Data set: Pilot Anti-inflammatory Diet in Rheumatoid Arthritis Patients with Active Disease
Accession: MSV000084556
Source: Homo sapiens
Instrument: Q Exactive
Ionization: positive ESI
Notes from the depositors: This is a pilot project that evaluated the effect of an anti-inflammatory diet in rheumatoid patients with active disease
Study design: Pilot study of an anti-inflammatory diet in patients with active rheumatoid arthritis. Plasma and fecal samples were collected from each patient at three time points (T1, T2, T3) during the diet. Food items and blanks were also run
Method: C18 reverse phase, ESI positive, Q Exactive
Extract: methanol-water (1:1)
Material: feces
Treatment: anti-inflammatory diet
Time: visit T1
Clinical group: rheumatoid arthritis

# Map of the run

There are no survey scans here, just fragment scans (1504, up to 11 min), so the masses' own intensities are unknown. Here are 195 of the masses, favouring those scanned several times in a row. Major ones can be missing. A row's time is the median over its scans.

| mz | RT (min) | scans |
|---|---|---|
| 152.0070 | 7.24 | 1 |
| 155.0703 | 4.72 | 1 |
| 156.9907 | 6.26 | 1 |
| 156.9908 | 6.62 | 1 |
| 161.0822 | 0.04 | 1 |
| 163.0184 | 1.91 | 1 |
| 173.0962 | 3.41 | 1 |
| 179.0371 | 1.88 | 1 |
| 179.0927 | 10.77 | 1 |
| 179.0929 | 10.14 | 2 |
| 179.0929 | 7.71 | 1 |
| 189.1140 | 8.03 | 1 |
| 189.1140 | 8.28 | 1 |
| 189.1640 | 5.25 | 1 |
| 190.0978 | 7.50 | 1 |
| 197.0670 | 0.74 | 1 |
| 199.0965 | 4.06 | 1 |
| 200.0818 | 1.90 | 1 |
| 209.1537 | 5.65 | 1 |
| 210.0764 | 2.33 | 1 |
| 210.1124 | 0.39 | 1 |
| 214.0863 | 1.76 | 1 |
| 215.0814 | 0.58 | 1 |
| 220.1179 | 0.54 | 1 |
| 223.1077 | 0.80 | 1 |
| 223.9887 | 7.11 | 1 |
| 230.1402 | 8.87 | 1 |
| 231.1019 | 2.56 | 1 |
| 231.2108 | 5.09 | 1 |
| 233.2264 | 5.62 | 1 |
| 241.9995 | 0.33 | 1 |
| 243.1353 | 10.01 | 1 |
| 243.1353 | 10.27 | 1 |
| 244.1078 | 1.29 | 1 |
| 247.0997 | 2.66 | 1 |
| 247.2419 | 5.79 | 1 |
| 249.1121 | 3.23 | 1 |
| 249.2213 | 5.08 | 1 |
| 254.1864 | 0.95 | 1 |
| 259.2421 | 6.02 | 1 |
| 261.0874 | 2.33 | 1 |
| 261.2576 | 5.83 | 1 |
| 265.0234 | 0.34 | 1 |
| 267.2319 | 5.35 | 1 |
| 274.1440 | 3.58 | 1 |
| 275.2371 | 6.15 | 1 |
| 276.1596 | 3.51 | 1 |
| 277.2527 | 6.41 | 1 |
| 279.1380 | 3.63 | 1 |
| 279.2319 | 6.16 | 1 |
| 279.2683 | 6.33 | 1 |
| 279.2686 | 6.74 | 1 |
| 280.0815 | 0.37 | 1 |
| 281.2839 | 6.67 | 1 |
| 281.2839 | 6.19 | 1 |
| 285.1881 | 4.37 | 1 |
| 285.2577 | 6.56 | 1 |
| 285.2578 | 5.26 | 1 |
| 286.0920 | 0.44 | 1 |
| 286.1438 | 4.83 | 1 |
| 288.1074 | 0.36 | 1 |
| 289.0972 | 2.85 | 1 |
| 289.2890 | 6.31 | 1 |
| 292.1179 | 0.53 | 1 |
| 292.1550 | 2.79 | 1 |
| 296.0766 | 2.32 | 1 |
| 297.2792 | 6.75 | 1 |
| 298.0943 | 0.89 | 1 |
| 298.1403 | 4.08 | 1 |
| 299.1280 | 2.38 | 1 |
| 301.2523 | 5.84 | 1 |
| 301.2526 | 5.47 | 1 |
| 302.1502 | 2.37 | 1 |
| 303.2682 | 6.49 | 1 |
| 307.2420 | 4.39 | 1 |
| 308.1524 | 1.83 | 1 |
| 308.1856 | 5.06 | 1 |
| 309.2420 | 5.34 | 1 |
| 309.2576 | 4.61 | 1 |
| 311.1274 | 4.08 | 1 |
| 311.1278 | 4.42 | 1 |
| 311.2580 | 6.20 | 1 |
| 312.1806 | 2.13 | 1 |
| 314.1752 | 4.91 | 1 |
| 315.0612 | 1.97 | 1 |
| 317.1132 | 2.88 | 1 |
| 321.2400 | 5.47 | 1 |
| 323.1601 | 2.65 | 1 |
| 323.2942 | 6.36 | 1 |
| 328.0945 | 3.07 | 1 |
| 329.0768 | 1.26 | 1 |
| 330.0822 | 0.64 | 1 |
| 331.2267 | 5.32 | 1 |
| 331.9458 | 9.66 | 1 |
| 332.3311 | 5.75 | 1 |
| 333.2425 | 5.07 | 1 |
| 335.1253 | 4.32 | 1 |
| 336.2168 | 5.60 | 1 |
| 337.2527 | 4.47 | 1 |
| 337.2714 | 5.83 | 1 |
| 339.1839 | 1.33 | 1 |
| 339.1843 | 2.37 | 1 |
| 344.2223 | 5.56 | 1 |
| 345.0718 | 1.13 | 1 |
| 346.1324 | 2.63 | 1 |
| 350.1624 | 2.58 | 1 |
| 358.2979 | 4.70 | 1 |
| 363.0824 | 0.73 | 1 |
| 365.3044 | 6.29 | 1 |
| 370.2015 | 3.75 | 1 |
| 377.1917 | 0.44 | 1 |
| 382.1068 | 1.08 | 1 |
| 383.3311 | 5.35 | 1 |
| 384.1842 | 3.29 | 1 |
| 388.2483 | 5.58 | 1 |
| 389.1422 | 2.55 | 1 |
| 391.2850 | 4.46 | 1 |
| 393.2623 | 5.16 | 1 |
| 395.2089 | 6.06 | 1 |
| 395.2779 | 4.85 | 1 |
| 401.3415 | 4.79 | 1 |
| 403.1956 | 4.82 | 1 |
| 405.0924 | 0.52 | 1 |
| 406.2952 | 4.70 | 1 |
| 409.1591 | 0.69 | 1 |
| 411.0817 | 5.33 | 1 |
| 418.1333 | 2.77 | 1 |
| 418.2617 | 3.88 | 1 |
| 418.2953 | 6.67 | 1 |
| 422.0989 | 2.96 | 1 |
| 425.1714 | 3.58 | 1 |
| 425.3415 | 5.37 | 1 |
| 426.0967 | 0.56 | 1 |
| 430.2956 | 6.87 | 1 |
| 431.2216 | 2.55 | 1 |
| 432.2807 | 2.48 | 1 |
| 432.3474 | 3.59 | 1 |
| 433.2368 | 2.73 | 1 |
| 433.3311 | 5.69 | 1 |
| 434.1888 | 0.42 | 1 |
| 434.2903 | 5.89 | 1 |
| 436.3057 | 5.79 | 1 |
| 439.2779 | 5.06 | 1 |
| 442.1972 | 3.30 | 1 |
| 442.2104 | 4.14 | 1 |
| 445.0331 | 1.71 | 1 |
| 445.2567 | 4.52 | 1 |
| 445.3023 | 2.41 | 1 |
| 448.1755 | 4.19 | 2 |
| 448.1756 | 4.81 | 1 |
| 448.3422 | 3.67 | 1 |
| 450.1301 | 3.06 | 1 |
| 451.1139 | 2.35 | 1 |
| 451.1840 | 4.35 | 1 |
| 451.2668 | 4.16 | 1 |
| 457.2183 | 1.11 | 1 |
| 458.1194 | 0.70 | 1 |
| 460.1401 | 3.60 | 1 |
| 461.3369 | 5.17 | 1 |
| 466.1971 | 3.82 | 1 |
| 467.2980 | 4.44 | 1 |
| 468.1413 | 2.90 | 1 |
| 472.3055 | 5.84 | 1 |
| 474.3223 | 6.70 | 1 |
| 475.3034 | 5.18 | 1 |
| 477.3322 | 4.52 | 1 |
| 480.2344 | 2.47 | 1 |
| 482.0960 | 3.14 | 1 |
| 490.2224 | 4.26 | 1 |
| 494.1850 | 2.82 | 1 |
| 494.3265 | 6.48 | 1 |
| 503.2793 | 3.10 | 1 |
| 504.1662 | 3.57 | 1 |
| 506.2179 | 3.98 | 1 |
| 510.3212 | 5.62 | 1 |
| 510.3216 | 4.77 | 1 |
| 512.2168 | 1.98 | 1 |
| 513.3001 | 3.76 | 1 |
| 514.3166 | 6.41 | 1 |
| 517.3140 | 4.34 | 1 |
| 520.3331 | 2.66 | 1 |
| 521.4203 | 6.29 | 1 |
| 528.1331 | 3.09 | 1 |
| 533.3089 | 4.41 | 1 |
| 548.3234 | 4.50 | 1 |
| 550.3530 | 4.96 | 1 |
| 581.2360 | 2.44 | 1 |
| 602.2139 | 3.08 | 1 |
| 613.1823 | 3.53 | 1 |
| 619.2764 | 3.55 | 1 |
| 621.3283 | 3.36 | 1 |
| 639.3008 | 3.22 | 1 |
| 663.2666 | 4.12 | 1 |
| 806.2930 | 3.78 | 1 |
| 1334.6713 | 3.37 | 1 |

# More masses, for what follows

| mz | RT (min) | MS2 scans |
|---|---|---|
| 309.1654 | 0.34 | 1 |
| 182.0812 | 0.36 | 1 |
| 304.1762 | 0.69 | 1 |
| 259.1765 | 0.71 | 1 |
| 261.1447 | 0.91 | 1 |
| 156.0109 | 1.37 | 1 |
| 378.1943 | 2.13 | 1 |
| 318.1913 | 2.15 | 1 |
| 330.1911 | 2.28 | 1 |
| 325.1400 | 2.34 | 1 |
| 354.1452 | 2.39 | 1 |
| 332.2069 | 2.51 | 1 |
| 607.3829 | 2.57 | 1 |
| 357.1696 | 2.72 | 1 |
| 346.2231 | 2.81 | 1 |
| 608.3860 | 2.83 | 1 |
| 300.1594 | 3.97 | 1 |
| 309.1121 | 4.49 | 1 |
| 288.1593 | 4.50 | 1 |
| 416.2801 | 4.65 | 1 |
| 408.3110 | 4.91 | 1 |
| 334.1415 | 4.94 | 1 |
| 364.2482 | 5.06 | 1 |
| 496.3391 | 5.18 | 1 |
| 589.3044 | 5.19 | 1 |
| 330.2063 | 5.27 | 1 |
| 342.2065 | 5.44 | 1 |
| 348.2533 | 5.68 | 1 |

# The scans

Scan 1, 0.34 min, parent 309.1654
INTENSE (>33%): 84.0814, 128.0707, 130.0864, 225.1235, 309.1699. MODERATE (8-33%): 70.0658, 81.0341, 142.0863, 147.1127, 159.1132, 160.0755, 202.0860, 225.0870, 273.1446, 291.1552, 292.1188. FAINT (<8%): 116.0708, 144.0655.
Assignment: [M+H]+ of C12H24N2O7, probably fructosyl-lysine, NC(CCCCNCC(=O)C(O)C(O)C(O)CO)C(=O)O. Class: Carboxylic acids and derivatives.
Ranked candidates for C12H24N2O7 [M+H]+: fructosyl-lysine, NC(CCCCNCC(=O)C(O)C(O)C(O)CO)C(=O)O: 77% | something else: 23%
Peak assignments: 309.1699 = C12H25N2O7+ (precursor) | 291.1552 = C12H23N2O6+ (loss of H2O) | 273.1446 = C12H21N2O5+ (loss of 2 H2O) | 225.1235 = C11H17N2O3+ | 225.0870 = C10H13N2O4+ | 160.0755 = C10H10NO+ | 159.1132 = C7H15N2O2+ (*CNCCCCC(N)C(=O)O) | 147.1127 = C6H15N2O2+ (*NCCCCC(N)C(=O)O) | 144.0655 = C6H10NO3+ (loss of C6H15NO4) | 142.0863 = C7H12NO2+ (loss of C5H13NO5) | 130.0864 = C6H12NO2+ (*CCCCC(N)C(=O)O) | 128.0707 = C6H10NO2+ (loss of C6H15NO5) | 116.0708 = C5H10NO2+ (*CCCC(N)C(=O)O) | 84.0814 = C5H10N+ | 81.0341 = C5H5O+ | 70.0658 = C4H8N+

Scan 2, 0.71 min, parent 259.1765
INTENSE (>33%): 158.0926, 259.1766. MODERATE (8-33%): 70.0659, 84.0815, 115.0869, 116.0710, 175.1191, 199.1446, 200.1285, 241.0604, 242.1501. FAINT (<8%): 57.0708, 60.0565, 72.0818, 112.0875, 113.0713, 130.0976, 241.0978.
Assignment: Tentative: Arg-C5:0 (C11H22N4O3, [M+H]+), CCCCC(=O)NC(CCCNC(=N)N)C(=O)O, or a close isomer.
Peak assignments: 259.1766 = C11H23N4O3+ (precursor) | 242.1501 = C11H20N3O3+ (loss of NH3) | 200.1285 = C10H18NO3+ (loss of CH5N3) | 199.1446 = C10H19N2O2+ (loss of CH4N2O) | 175.1191 = C6H15N4O2+ (loss of C5H8O) | 158.0926 = C6H12N3O2+ (loss of C5H11NO) | 130.0976 = C5H12N3O+ (loss of C6H11NO2) | 116.0710 = C5H10NO2+ (loss of C6H13N3O) | 115.0869 = C5H11N2O+ (loss of C6H12N2O2) | 113.0713 = C5H9N2O+ (loss of C6H14N2O2) | 112.0875 = C5H10N3+ (loss of C6H13NO3) | 72.0818 = C4H10N+ (loss of C7H13N3O3) | 70.0659 = C4H8N+ (loss of C7H15N3O3) | 57.0708 = C4H9+

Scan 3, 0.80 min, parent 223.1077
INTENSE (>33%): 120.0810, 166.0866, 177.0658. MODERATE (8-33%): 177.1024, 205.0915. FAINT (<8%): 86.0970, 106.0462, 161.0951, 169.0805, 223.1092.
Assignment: Glycyl-phenylalanine, NCC(=O)NC(Cc1ccccc1)C(=O)O or a close isomer (C11H14N2O3, [M+H]+). Class: Carboxylic acids and derivatives.
Peak assignments: 223.1092 = C11H15N2O3+ (precursor) | 177.1024 = C10H13N2O+ (loss of CH2O2) | 177.0658 = C9H9N2O2+ (loss of C2H6O) | 166.0866 = C9H12NO2+ (loss of C2H3NO) | 120.0810 = C8H10N+ (loss of C3H5NO3) | 86.0970 = C5H12N+ (loss of C6H3NO3)

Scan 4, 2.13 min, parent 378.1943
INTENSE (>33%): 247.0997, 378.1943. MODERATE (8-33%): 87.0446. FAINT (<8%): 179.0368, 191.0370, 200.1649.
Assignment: [M+H]+ of C20H28ClN3O2, probably CCN(CCCC(C)Nc1ccnc2cc(Cl)ccc12)CCOC(C)=O. Class: Quinolines and derivatives.
Ranked candidates for C20H28ClN3O2 [M+H]+: CCN(CCCC(C)Nc1ccnc2cc(Cl)ccc12)CCOC(C)=O: 71% | something else: 29%
Peak assignments: 378.1943 = C20H29ClN3O2+ (precursor) | 247.0997 = C14H16ClN2+ (*CCCC(C)Nc1ccnc2cc(Cl)ccc12) | 200.1649 = C11H22NO2+ (*C(C)CCCN(CC)CCOC(C)=O) | 191.0370 = C10H8ClN2+ (loss of C10H21NO2) | 179.0368 = C9H8ClN2+ (*Nc1ccnc2cc(Cl)ccc12) | 87.0446 = C4H7O2+ (*CCOC(C)=O)

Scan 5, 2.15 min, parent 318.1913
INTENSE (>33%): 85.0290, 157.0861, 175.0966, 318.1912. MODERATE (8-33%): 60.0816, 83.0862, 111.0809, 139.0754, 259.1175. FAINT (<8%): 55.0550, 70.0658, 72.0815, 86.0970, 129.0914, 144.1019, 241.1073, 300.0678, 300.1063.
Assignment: Tentatively the lipid CAR 8:1;O2 (C15H27NO6, [M+H]+).
Peak assignments: 318.1912 = C15H28NO6+ (precursor) | 259.1175 = C12H19O6+ (loss of C3H9N) | 241.1073 = C12H17O5+ | 175.0966 = C8H15O4+ (loss of C7H13NO2) | 157.0861 = C8H13O3+ (loss of C7H15NO3) | 144.1019 = C7H14NO2+ (loss of C8H14O4) | 139.0754 = C8H11O2+ (loss of C7H17NO4) | 129.0914 = C7H13O2+ (loss of C8H15NO4) | 111.0809 = C7H11O+ | 86.0970 = C5H12N+ | 85.0290 = C4H5O2+ | 83.0862 = C6H11+ | 72.0815 = C4H10N+ | 70.0658 = C4H8N+ | 60.0816 = C3H10N+ | 55.0550 = C4H7+

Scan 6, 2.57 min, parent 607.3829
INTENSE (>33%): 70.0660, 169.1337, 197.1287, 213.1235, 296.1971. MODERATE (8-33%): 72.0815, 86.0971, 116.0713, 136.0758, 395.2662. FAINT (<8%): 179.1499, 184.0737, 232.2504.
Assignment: Tentatively CC(C)C(NC(=O)C1CCCN1)C(=O)NC(C(=O)NC(C(=O)N1CCCC1C(=O)N1CCCC1C(=O)O)C(C)C)C(C)C or a related isomer (C30H50N6O7, [M+H]+). Class: Polypeptides.
Peak assignments: 395.2662 = C20H35N4O4+ | 296.1971 = C15H26N3O3+ | 232.2504 = C11H30N5+ | 213.1235 = C10H17N2O3+ | 197.1287 = C10H17N2O2+ | 179.1499 = C6H19N4O2+ | 169.1337 = C9H17N2O+ | 136.0758 = C8H10NO+ | 116.0713 = C5H10NO2+ | 86.0971 = C5H12N+ | 72.0815 = C4H10N+ | 70.0660 = C4H8N+

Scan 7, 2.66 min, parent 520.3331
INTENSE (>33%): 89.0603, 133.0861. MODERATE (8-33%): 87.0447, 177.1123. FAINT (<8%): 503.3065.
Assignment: [M+NH4]+ of undecaethylene glycol (C22H46O12); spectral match. O(CCOCCOCCOCCOCCO)CCOCCOCCOCCOCCOCCO. (Organooxygen compounds).
Peak assignments: 503.3065 = C22H47O12+ (loss of NH3) | 177.1123 = C8H17O4+ (*CCOCCOCCOCCO) | 133.0861 = C6H13O3+ (*CCOCCOCCO) | 89.0603 = C4H9O2+ (*CCOCCO) | 87.0447 = C4H7O2+

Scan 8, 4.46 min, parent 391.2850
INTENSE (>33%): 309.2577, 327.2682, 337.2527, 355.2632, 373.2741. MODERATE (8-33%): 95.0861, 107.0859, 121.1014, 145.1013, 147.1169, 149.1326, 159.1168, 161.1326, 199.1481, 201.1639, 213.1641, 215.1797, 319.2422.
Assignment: C24H38O4, seen as [M+H]+. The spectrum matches 12-Ketolithocholic acid, C12(C)CCC(O)CC1CCC1C2CC(=O)C2(C)C(C(C)CCC(=O)O)CCC12 (MSI level 2). Class: Lipids and lipid-like molecules / Steroids and steroid derivatives.
Peak assignments: 373.2741 = C24H37O3+ (loss of H2O) | 355.2632 = C24H35O2+ (loss of 2 H2O) | 337.2527 = C24H33O+ (loss of 3 H2O) | 327.2682 = C23H35O+ (loss of CH2O2 + H2O) | 319.2422 = C24H31+ | 309.2577 = C23H33+ | 215.1797 = C16H23+ (loss of C8H16O4) | 213.1641 = C16H21+ (loss of C8H18O4) | 201.1639 = C15H21+ (loss of C9H18O4) | 199.1481 = C15H19+ (loss of C9H20O4) | 161.1326 = C12H17+ | 159.1168 = C12H15+ | 149.1326 = C11H17+ | 147.1169 = C11H15+ | 145.1013 = C11H13+ | 121.1014 = C9H13+ | 107.0859 = C8H11+ | 95.0861 = C7H11+

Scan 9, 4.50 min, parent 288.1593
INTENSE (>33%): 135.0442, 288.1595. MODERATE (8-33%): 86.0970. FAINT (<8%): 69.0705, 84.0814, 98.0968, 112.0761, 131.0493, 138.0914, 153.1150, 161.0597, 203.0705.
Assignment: Piperanine, C17H21NO3, [M+H]+, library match (level 2). SMILES O=C(C=CCCc1ccc2c(c1)OCO2)N1CCCCC1. Belongs to Organoheterocyclic compounds > Benzodioxoles.
Peak assignments: 288.1595 = C17H22NO3+ (precursor) | 203.0705 = C12H11O3+ (*C(=O)C=CCCc1ccc2c(c1)OCO2) | 161.0597 = C10H9O2+ (loss of C7H13NO) | 138.0914 = C8H12NO+ (*C=CC(=O)N1CCCCC1) | 135.0442 = C8H7O2+ methylenedioxybenzyl or methoxybenzoyl | 131.0493 = C9H7O+ (loss of C8H15NO2) | 112.0761 = C6H10NO+ (*C(=O)N1CCCCC1) | 98.0968 = C6H12N+ (loss of C11H10O3) | 86.0970 = C5H12N+ (*N1CCCCC1) | 84.0814 = C5H10N+ tetrahydropyridinium (piperidine type) | 69.0705 = C5H9+

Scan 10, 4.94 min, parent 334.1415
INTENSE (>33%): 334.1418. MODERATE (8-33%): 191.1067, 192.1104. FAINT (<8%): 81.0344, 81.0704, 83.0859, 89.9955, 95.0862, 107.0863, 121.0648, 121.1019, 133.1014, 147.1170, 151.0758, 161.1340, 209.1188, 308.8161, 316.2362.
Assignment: Tentatively Piperettine, O=C(C=CC=CC=Cc1ccc2c(c1)OCO2)N1CCCCC1 (C19H21NO3, [M+Na]+). Class: Benzodioxoles. Another ion of the same compound would help confirm this.
Peak assignments: 334.1418 = C19H21NNaO3+ (precursor) | 209.1188 = C13H16NNa+• | 191.1067 = C12H15O2+ (loss of C7H6NNaO) | 151.0758 = C9H11O2+ (loss of C10H10NNaO) | 147.1170 = C11H15+ (loss of C8H6NNaO3) | 133.1014 = C10H13+ | 121.1019 = C9H13+ | 121.0648 = C8H9O+ | 107.0863 = C8H11+ | 95.0862 = C7H11+ | 89.9955 = C3HNNaO+ | 83.0859 = C6H11+ | 81.0704 = C6H9+ | 81.0344 = C5H5O+

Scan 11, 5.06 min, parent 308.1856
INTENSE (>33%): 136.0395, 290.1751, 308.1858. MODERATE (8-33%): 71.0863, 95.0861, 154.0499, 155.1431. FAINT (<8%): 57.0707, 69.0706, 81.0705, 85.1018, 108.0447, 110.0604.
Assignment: Tentatively 5-(decanoylamino)-2-hydroxybenzoic acid, CCCCCCCCCC(=O)Nc1ccc(O)c(C(=O)O)c1 (C17H25NO4, [M+H]+). Class: Benzene and substituted derivatives.
Ranked candidates for C17H25NO4 [M+H]+: 5-(decanoylamino)-2-hydroxybenzoic acid, CCCCCCCCCC(=O)Nc1ccc(O)c(C(=O)O)c1: 70% | something else: 30%
Peak assignments: 308.1858 = C17H26NO4+ (precursor) | 290.1751 = C17H24NO3+ (loss of H2O) | 155.1431 = C10H19O+ (loss of C7H7NO3) | 154.0499 = C7H8NO3+ (loss of C10H18O) | 136.0395 = C7H6NO2+ (loss of C10H20O2) | 110.0604 = C6H8NO+ (loss of C11H18O3) | 108.0447 = C6H6NO+ | 95.0861 = C7H11+ | 85.1018 = C6H13+ | 81.0705 = C6H9+ | 71.0863 = C5H11+ | 57.0707 = C4H9+

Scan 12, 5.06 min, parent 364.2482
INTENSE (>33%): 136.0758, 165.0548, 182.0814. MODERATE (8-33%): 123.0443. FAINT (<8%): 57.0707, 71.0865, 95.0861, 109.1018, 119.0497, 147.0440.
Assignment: N-Dodecanoyl-L-Tyrosine, C21H33NO4, [M+H]+, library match (level 2). SMILES CCCCCCCCCCCC(=O)NC(Cc1ccc(O)cc1)C(=O)O The spectrum does not place double bonds or branches. Class: Organic acids and derivatives / Carboxylic acids and derivatives.
Peak assignments: 182.0814 = C9H12NO3+ (loss of C12H22O) | 165.0548 = C9H9O3+ (loss of C12H25NO) | 147.0440 = C9H7O2+ | 136.0758 = C8H10NO+ | 123.0443 = C7H7O2+ | 119.0497 = C8H7O+ | 109.1018 = C8H13+ | 95.0861 = C7H11+ | 71.0865 = C5H11+ | 57.0707 = C4H9+

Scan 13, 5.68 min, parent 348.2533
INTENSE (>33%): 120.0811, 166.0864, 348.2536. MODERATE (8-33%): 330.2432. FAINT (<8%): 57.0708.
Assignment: [M+H]+ of N-Dodecanoylphenylalanine (C21H33NO3); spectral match. CCCCCCCCCCCC(=O)NC(Cc1ccccc1)C(=O)O Chain isomers are possible.
Peak assignments: 348.2536 = C21H34NO3+ (precursor) | 166.0864 = C9H12NO2+ (loss of C12H22O) | 120.0811 = C8H10N+ | 57.0708 = C4H9+

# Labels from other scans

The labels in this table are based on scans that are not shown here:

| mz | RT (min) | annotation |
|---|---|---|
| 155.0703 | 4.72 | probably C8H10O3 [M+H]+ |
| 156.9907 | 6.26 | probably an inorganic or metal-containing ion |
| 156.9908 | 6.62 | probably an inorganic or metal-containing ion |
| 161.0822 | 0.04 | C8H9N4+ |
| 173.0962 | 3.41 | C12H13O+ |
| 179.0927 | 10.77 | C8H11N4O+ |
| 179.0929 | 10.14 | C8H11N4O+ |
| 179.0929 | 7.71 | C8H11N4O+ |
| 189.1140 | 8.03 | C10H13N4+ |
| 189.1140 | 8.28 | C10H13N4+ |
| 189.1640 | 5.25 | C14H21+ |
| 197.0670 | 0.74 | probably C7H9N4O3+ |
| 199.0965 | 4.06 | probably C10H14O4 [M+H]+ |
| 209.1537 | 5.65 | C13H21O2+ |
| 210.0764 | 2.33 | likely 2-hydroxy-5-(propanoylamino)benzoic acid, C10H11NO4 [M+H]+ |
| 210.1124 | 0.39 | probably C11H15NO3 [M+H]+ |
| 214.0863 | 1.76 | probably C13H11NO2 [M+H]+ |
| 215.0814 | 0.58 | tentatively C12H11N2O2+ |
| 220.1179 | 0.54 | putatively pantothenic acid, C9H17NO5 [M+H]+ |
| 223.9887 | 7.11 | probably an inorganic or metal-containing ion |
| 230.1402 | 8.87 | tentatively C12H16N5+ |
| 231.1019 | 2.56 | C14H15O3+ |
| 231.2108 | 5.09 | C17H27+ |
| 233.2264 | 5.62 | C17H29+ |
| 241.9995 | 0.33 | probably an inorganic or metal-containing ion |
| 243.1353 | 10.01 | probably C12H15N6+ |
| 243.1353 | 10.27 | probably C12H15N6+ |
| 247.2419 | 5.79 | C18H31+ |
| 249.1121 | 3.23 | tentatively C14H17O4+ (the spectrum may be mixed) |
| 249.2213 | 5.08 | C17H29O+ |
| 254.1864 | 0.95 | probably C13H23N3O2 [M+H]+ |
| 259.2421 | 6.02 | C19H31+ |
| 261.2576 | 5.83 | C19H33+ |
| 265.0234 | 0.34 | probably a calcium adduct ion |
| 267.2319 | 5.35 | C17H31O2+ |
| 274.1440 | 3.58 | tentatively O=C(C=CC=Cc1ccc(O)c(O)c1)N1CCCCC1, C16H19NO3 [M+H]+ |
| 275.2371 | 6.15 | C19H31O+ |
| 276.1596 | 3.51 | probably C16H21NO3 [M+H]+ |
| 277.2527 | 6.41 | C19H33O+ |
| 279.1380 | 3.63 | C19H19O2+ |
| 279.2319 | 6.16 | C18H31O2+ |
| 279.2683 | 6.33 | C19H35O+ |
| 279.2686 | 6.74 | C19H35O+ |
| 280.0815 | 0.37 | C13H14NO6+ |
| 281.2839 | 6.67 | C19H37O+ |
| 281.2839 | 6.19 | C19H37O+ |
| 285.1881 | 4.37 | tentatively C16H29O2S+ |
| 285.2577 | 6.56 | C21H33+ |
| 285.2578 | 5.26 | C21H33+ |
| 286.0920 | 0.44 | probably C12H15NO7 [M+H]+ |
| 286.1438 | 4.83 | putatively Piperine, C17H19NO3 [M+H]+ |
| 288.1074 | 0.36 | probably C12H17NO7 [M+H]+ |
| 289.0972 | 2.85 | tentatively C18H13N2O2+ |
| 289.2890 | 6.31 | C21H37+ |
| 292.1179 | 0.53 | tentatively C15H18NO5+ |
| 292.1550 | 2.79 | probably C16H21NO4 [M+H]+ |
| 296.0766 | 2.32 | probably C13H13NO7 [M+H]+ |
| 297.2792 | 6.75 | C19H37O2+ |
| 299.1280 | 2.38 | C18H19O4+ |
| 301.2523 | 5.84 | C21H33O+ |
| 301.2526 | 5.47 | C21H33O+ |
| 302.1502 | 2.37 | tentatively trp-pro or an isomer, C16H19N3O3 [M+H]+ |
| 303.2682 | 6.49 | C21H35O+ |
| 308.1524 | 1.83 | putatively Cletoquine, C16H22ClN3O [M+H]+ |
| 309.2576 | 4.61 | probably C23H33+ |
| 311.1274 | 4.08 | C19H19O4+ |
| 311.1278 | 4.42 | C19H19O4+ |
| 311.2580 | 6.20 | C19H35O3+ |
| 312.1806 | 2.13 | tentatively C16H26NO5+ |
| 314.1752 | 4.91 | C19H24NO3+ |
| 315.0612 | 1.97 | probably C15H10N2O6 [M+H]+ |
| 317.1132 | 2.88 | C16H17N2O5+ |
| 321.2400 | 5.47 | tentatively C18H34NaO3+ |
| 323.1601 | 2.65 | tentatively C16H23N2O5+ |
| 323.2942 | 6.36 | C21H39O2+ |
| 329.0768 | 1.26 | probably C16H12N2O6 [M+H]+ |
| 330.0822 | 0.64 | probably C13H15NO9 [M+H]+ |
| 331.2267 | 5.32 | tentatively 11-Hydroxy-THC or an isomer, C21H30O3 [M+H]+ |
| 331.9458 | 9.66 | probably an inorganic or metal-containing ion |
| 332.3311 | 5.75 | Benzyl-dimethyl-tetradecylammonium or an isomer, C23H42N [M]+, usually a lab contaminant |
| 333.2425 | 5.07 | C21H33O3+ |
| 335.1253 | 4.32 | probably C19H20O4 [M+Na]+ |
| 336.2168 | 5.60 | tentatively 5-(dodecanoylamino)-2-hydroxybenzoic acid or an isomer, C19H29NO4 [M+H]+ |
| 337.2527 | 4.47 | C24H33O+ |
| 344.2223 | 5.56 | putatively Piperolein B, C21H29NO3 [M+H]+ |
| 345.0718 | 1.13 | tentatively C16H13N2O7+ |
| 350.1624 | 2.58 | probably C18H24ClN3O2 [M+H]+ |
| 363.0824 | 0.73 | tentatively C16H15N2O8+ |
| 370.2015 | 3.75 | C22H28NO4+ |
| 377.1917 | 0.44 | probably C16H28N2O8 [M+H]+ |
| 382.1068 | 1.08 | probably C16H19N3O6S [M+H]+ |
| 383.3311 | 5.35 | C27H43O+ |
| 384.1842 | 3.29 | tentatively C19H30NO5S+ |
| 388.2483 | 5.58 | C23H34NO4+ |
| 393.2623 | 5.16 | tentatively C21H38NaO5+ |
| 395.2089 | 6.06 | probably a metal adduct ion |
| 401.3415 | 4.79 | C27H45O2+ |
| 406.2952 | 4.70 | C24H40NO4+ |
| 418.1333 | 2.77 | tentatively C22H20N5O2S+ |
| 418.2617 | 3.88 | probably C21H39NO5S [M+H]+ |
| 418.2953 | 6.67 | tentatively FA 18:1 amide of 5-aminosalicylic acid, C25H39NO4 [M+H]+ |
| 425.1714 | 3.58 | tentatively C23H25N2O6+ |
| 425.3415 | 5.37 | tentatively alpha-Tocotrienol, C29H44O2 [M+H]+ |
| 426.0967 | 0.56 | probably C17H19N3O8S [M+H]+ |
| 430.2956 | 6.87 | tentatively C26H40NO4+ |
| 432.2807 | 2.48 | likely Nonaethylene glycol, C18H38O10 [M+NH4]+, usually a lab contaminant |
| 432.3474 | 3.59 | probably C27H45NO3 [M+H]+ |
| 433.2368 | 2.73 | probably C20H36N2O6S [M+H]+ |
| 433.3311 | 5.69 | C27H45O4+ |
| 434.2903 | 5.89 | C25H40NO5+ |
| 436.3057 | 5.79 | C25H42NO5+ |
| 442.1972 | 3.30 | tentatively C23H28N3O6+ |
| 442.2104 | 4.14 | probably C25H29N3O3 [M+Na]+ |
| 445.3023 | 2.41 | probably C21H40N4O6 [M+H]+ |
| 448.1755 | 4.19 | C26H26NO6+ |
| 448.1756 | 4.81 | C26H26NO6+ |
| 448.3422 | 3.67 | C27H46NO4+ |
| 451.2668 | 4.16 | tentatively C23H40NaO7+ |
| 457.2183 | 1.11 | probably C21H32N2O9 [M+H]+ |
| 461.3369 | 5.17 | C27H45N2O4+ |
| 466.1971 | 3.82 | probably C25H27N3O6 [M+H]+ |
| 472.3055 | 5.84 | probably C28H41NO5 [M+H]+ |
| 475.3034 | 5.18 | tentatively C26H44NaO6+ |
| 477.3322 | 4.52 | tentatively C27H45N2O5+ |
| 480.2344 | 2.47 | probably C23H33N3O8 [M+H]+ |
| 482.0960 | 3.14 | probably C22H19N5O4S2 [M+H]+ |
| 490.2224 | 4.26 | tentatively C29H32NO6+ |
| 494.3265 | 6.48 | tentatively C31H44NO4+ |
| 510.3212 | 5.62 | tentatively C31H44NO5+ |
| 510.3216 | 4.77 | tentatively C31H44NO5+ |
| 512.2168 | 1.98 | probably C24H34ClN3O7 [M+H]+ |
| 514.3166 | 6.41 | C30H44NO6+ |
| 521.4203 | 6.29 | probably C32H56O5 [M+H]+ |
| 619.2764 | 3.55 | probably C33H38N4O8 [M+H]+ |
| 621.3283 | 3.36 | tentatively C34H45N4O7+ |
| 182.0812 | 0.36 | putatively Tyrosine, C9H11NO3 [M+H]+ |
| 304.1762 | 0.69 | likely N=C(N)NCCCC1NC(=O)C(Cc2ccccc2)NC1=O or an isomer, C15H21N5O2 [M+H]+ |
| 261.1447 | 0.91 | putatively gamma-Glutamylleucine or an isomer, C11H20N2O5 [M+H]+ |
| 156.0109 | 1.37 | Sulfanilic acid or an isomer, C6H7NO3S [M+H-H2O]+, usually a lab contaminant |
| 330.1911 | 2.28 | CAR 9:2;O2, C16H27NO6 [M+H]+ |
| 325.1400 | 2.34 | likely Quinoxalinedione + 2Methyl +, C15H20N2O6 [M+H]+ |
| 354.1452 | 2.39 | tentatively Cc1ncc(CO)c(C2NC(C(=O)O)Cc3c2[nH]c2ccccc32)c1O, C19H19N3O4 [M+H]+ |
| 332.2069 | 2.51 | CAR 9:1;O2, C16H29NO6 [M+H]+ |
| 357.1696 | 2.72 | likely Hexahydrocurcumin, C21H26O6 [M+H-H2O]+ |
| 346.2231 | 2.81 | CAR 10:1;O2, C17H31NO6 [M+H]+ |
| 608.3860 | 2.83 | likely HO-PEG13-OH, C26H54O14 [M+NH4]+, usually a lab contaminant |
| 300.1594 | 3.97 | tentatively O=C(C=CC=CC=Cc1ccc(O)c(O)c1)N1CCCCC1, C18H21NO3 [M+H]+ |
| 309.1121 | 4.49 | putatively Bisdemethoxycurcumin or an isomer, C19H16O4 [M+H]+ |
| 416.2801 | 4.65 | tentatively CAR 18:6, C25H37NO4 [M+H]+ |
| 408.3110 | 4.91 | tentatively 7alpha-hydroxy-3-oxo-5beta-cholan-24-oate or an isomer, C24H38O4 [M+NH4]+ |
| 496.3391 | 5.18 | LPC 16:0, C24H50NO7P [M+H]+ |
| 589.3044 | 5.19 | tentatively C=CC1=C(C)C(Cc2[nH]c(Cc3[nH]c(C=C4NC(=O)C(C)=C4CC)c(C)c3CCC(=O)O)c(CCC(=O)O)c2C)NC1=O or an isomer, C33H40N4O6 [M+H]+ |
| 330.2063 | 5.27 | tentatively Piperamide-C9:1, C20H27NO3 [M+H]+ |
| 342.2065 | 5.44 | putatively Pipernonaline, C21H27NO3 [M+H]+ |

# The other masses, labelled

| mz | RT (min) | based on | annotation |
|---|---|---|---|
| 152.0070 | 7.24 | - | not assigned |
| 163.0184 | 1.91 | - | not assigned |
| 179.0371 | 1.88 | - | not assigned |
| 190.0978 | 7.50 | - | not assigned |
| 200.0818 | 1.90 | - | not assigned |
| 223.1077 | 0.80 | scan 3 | Glycyl-phenylalanine or an isomer, C11H14N2O3 [M+H]+ |
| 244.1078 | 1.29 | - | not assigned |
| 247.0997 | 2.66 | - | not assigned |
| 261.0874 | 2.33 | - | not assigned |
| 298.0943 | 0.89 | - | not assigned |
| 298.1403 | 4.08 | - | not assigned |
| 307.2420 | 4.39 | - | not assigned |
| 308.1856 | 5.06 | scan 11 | tentatively 5-(decanoylamino)-2-hydroxybenzoic acid, C17H25NO4 [M+H]+ |
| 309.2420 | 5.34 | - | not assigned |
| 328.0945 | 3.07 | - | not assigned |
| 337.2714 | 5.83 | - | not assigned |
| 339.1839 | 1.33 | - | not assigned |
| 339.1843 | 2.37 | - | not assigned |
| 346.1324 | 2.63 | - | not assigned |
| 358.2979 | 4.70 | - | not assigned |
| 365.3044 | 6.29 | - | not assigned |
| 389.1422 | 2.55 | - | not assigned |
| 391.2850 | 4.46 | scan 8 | putatively 12-Ketolithocholic acid, C24H38O4 [M+H]+ |
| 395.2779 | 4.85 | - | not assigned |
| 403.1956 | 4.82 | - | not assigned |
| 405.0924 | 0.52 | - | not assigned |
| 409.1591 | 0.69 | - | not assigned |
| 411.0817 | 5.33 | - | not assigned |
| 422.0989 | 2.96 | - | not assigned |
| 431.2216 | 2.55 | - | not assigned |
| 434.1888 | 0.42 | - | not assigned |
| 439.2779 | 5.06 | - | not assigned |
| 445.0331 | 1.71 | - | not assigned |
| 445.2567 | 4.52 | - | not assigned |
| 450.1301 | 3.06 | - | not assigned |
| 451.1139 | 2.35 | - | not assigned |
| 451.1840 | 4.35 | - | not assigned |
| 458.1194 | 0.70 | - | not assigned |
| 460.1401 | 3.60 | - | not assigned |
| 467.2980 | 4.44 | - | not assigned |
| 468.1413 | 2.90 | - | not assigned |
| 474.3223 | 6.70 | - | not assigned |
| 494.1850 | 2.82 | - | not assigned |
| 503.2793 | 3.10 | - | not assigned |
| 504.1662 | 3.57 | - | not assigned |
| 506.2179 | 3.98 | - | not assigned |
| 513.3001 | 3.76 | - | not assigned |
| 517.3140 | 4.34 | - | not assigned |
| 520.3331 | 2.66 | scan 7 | putatively undecaethylene glycol, C22H46O12 [M+NH4]+, usually a lab contaminant |
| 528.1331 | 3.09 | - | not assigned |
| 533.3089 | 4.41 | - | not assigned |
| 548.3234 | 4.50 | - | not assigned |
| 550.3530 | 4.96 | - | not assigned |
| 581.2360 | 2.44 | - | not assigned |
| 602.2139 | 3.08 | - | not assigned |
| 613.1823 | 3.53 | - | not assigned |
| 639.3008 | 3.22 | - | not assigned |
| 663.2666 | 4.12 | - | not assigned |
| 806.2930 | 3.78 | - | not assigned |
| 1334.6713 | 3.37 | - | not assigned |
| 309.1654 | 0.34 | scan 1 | likely fructosyl-lysine, C12H24N2O7 [M+H]+ |
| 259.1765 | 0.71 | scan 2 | tentatively Arg-C5:0 or an isomer, C11H22N4O3 [M+H]+ |
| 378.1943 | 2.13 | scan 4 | likely CCN(CCCC(C)Nc1ccnc2cc(Cl)ccc12)CCOC(C)=O, C20H28ClN3O2 [M+H]+ |
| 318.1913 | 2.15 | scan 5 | tentatively CAR 8:1;O2, C15H27NO6 [M+H]+ |
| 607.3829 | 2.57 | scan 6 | tentatively CC(C)C(NC(=O)C1CCCN1)C(=O)NC(C(=O)NC(C(=O)N1CCCC1C(=O)N1CCCC1C(=O)O)C(C)C)C(C)C or an isomer, C30H50N6O7 [M+H]+ |
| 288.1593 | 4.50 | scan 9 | putatively Piperanine, C17H21NO3 [M+H]+ |
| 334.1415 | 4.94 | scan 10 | tentatively Piperettine, C19H21NO3 [M+Na]+ |
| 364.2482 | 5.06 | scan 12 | putatively N-Dodecanoyl-L-Tyrosine or an isomer, C21H33NO4 [M+H]+ |
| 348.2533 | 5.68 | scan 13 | putatively N-Dodecanoylphenylalanine or an isomer, C21H33NO3 [M+H]+ |

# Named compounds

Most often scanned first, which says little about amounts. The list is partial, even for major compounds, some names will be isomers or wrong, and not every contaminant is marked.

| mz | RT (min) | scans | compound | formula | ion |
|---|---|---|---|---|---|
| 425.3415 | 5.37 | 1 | tentatively alpha-Tocotrienol | C29H44O2 | [M+H]+ |
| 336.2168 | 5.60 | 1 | tentatively 5-(dodecanoylamino)-2-hydroxybenzoic acid or an isomer | C19H29NO4 | [M+H]+ |
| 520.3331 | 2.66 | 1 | putatively undecaethylene glycol, usually a lab contaminant | C22H46O12 | [M+NH4]+ |
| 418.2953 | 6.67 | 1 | tentatively FA 18:1 amide of 5-aminosalicylic acid | C25H39NO4 | [M+H]+ |
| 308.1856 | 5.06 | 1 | tentatively 5-(decanoylamino)-2-hydroxybenzoic acid | C17H25NO4 | [M+H]+ |
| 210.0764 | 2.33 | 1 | likely 2-hydroxy-5-(propanoylamino)benzoic acid | C10H11NO4 | [M+H]+ |
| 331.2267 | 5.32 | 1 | tentatively 11-Hydroxy-THC or an isomer | C21H30O3 | [M+H]+ |
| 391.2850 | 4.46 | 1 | putatively 12-Ketolithocholic acid | C24H38O4 | [M+H]+ |
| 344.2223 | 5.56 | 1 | putatively Piperolein B | C21H29NO3 | [M+H]+ |
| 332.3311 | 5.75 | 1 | Benzyl-dimethyl-tetradecylammonium or an isomer, usually a lab contaminant | C23H42N | [M]+ |
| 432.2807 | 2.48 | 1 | likely Nonaethylene glycol, usually a lab contaminant | C18H38O10 | [M+NH4]+ |
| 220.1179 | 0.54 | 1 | putatively pantothenic acid | C9H17NO5 | [M+H]+ |
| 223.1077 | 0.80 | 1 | Glycyl-phenylalanine or an isomer | C11H14N2O3 | [M+H]+ |
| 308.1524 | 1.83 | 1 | putatively Cletoquine | C16H22ClN3O | [M+H]+ |
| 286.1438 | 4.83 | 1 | putatively Piperine | C17H19NO3 | [M+H]+ |
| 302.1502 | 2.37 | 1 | tentatively trp-pro or an isomer | C16H19N3O3 | [M+H]+ |
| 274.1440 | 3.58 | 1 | tentatively O=C(C=CC=Cc1ccc(O)c(O)c1)N1CCCCC1 | C16H19NO3 | [M+H]+ |
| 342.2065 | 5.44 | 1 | putatively Pipernonaline | C21H27NO3 | [M+H]+ |
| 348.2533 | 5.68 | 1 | putatively N-Dodecanoylphenylalanine or an isomer | C21H33NO3 | [M+H]+ |
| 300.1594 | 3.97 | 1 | tentatively O=C(C=CC=CC=Cc1ccc(O)c(O)c1)N1CCCCC1 | C18H21NO3 | [M+H]+ |
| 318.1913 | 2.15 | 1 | tentatively CAR 8:1;O2 | C15H27NO6 | [M+H]+ |
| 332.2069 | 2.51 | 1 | CAR 9:1;O2 | C16H29NO6 | [M+H]+ |
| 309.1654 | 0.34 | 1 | likely fructosyl-lysine | C12H24N2O7 | [M+H]+ |
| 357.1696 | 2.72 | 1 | likely Hexahydrocurcumin | C21H26O6 | [M+H-H2O]+ |
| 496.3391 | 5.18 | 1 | LPC 16:0 | C24H50NO7P | [M+H]+ |
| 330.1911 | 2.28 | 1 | CAR 9:2;O2 | C16H27NO6 | [M+H]+ |
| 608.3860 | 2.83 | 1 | likely HO-PEG13-OH, usually a lab contaminant | C26H54O14 | [M+NH4]+ |
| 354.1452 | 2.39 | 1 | tentatively Cc1ncc(CO)c(C2NC(C(=O)O)Cc3c2[nH]c2ccccc32)c1O | C19H19N3O4 | [M+H]+ |
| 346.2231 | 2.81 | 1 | CAR 10:1;O2 | C17H31NO6 | [M+H]+ |
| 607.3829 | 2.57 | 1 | tentatively CC(C)C(NC(=O)C1CCCN1)C(=O)NC(C(=O)NC(C(=O)N1CCCC1C(=O)N1CCCC1C(=O)O)C(C)C)C(C)C or an isomer | C30H50N6O7 | [M+H]+ |
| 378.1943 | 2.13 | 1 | likely CCN(CCCC(C)Nc1ccnc2cc(Cl)ccc12)CCOC(C)=O | C20H28ClN3O2 | [M+H]+ |
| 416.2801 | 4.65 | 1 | tentatively CAR 18:6 | C25H37NO4 | [M+H]+ |
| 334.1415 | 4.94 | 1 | tentatively Piperettine | C19H21NO3 | [M+Na]+ |
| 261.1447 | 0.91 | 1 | putatively gamma-Glutamylleucine or an isomer | C11H20N2O5 | [M+H]+ |
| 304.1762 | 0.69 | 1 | likely N=C(N)NCCCC1NC(=O)C(Cc2ccccc2)NC1=O or an isomer | C15H21N5O2 | [M+H]+ |
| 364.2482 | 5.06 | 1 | putatively N-Dodecanoyl-L-Tyrosine or an isomer | C21H33NO4 | [M+H]+ |
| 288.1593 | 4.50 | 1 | putatively Piperanine | C17H21NO3 | [M+H]+ |
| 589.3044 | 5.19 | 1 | tentatively C=CC1=C(C)C(Cc2[nH]c(Cc3[nH]c(C=C4NC(=O)C(C)=C4CC)c(C)c3CCC(=O)O)c(CCC(=O)O)c2C)NC1=O or an isomer | C33H40N4O6 | [M+H]+ |
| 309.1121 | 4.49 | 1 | putatively Bisdemethoxycurcumin or an isomer | C19H16O4 | [M+H]+ |
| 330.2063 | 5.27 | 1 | tentatively Piperamide-C9:1 | C20H27NO3 | [M+H]+ |
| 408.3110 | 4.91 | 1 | tentatively 7alpha-hydroxy-3-oxo-5beta-cholan-24-oate or an isomer | C24H38O4 | [M+NH4]+ |
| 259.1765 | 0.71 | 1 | tentatively Arg-C5:0 or an isomer | C11H22N4O3 | [M+H]+ |
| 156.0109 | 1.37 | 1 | Sulfanilic acid or an isomer, usually a lab contaminant | C6H7NO3S | [M+H-H2O]+ |
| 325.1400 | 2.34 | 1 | likely Quinoxalinedione + 2Methyl + | C15H20N2O6 | [M+H]+ |
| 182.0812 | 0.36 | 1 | putatively Tyrosine | C9H11NO3 | [M+H]+ |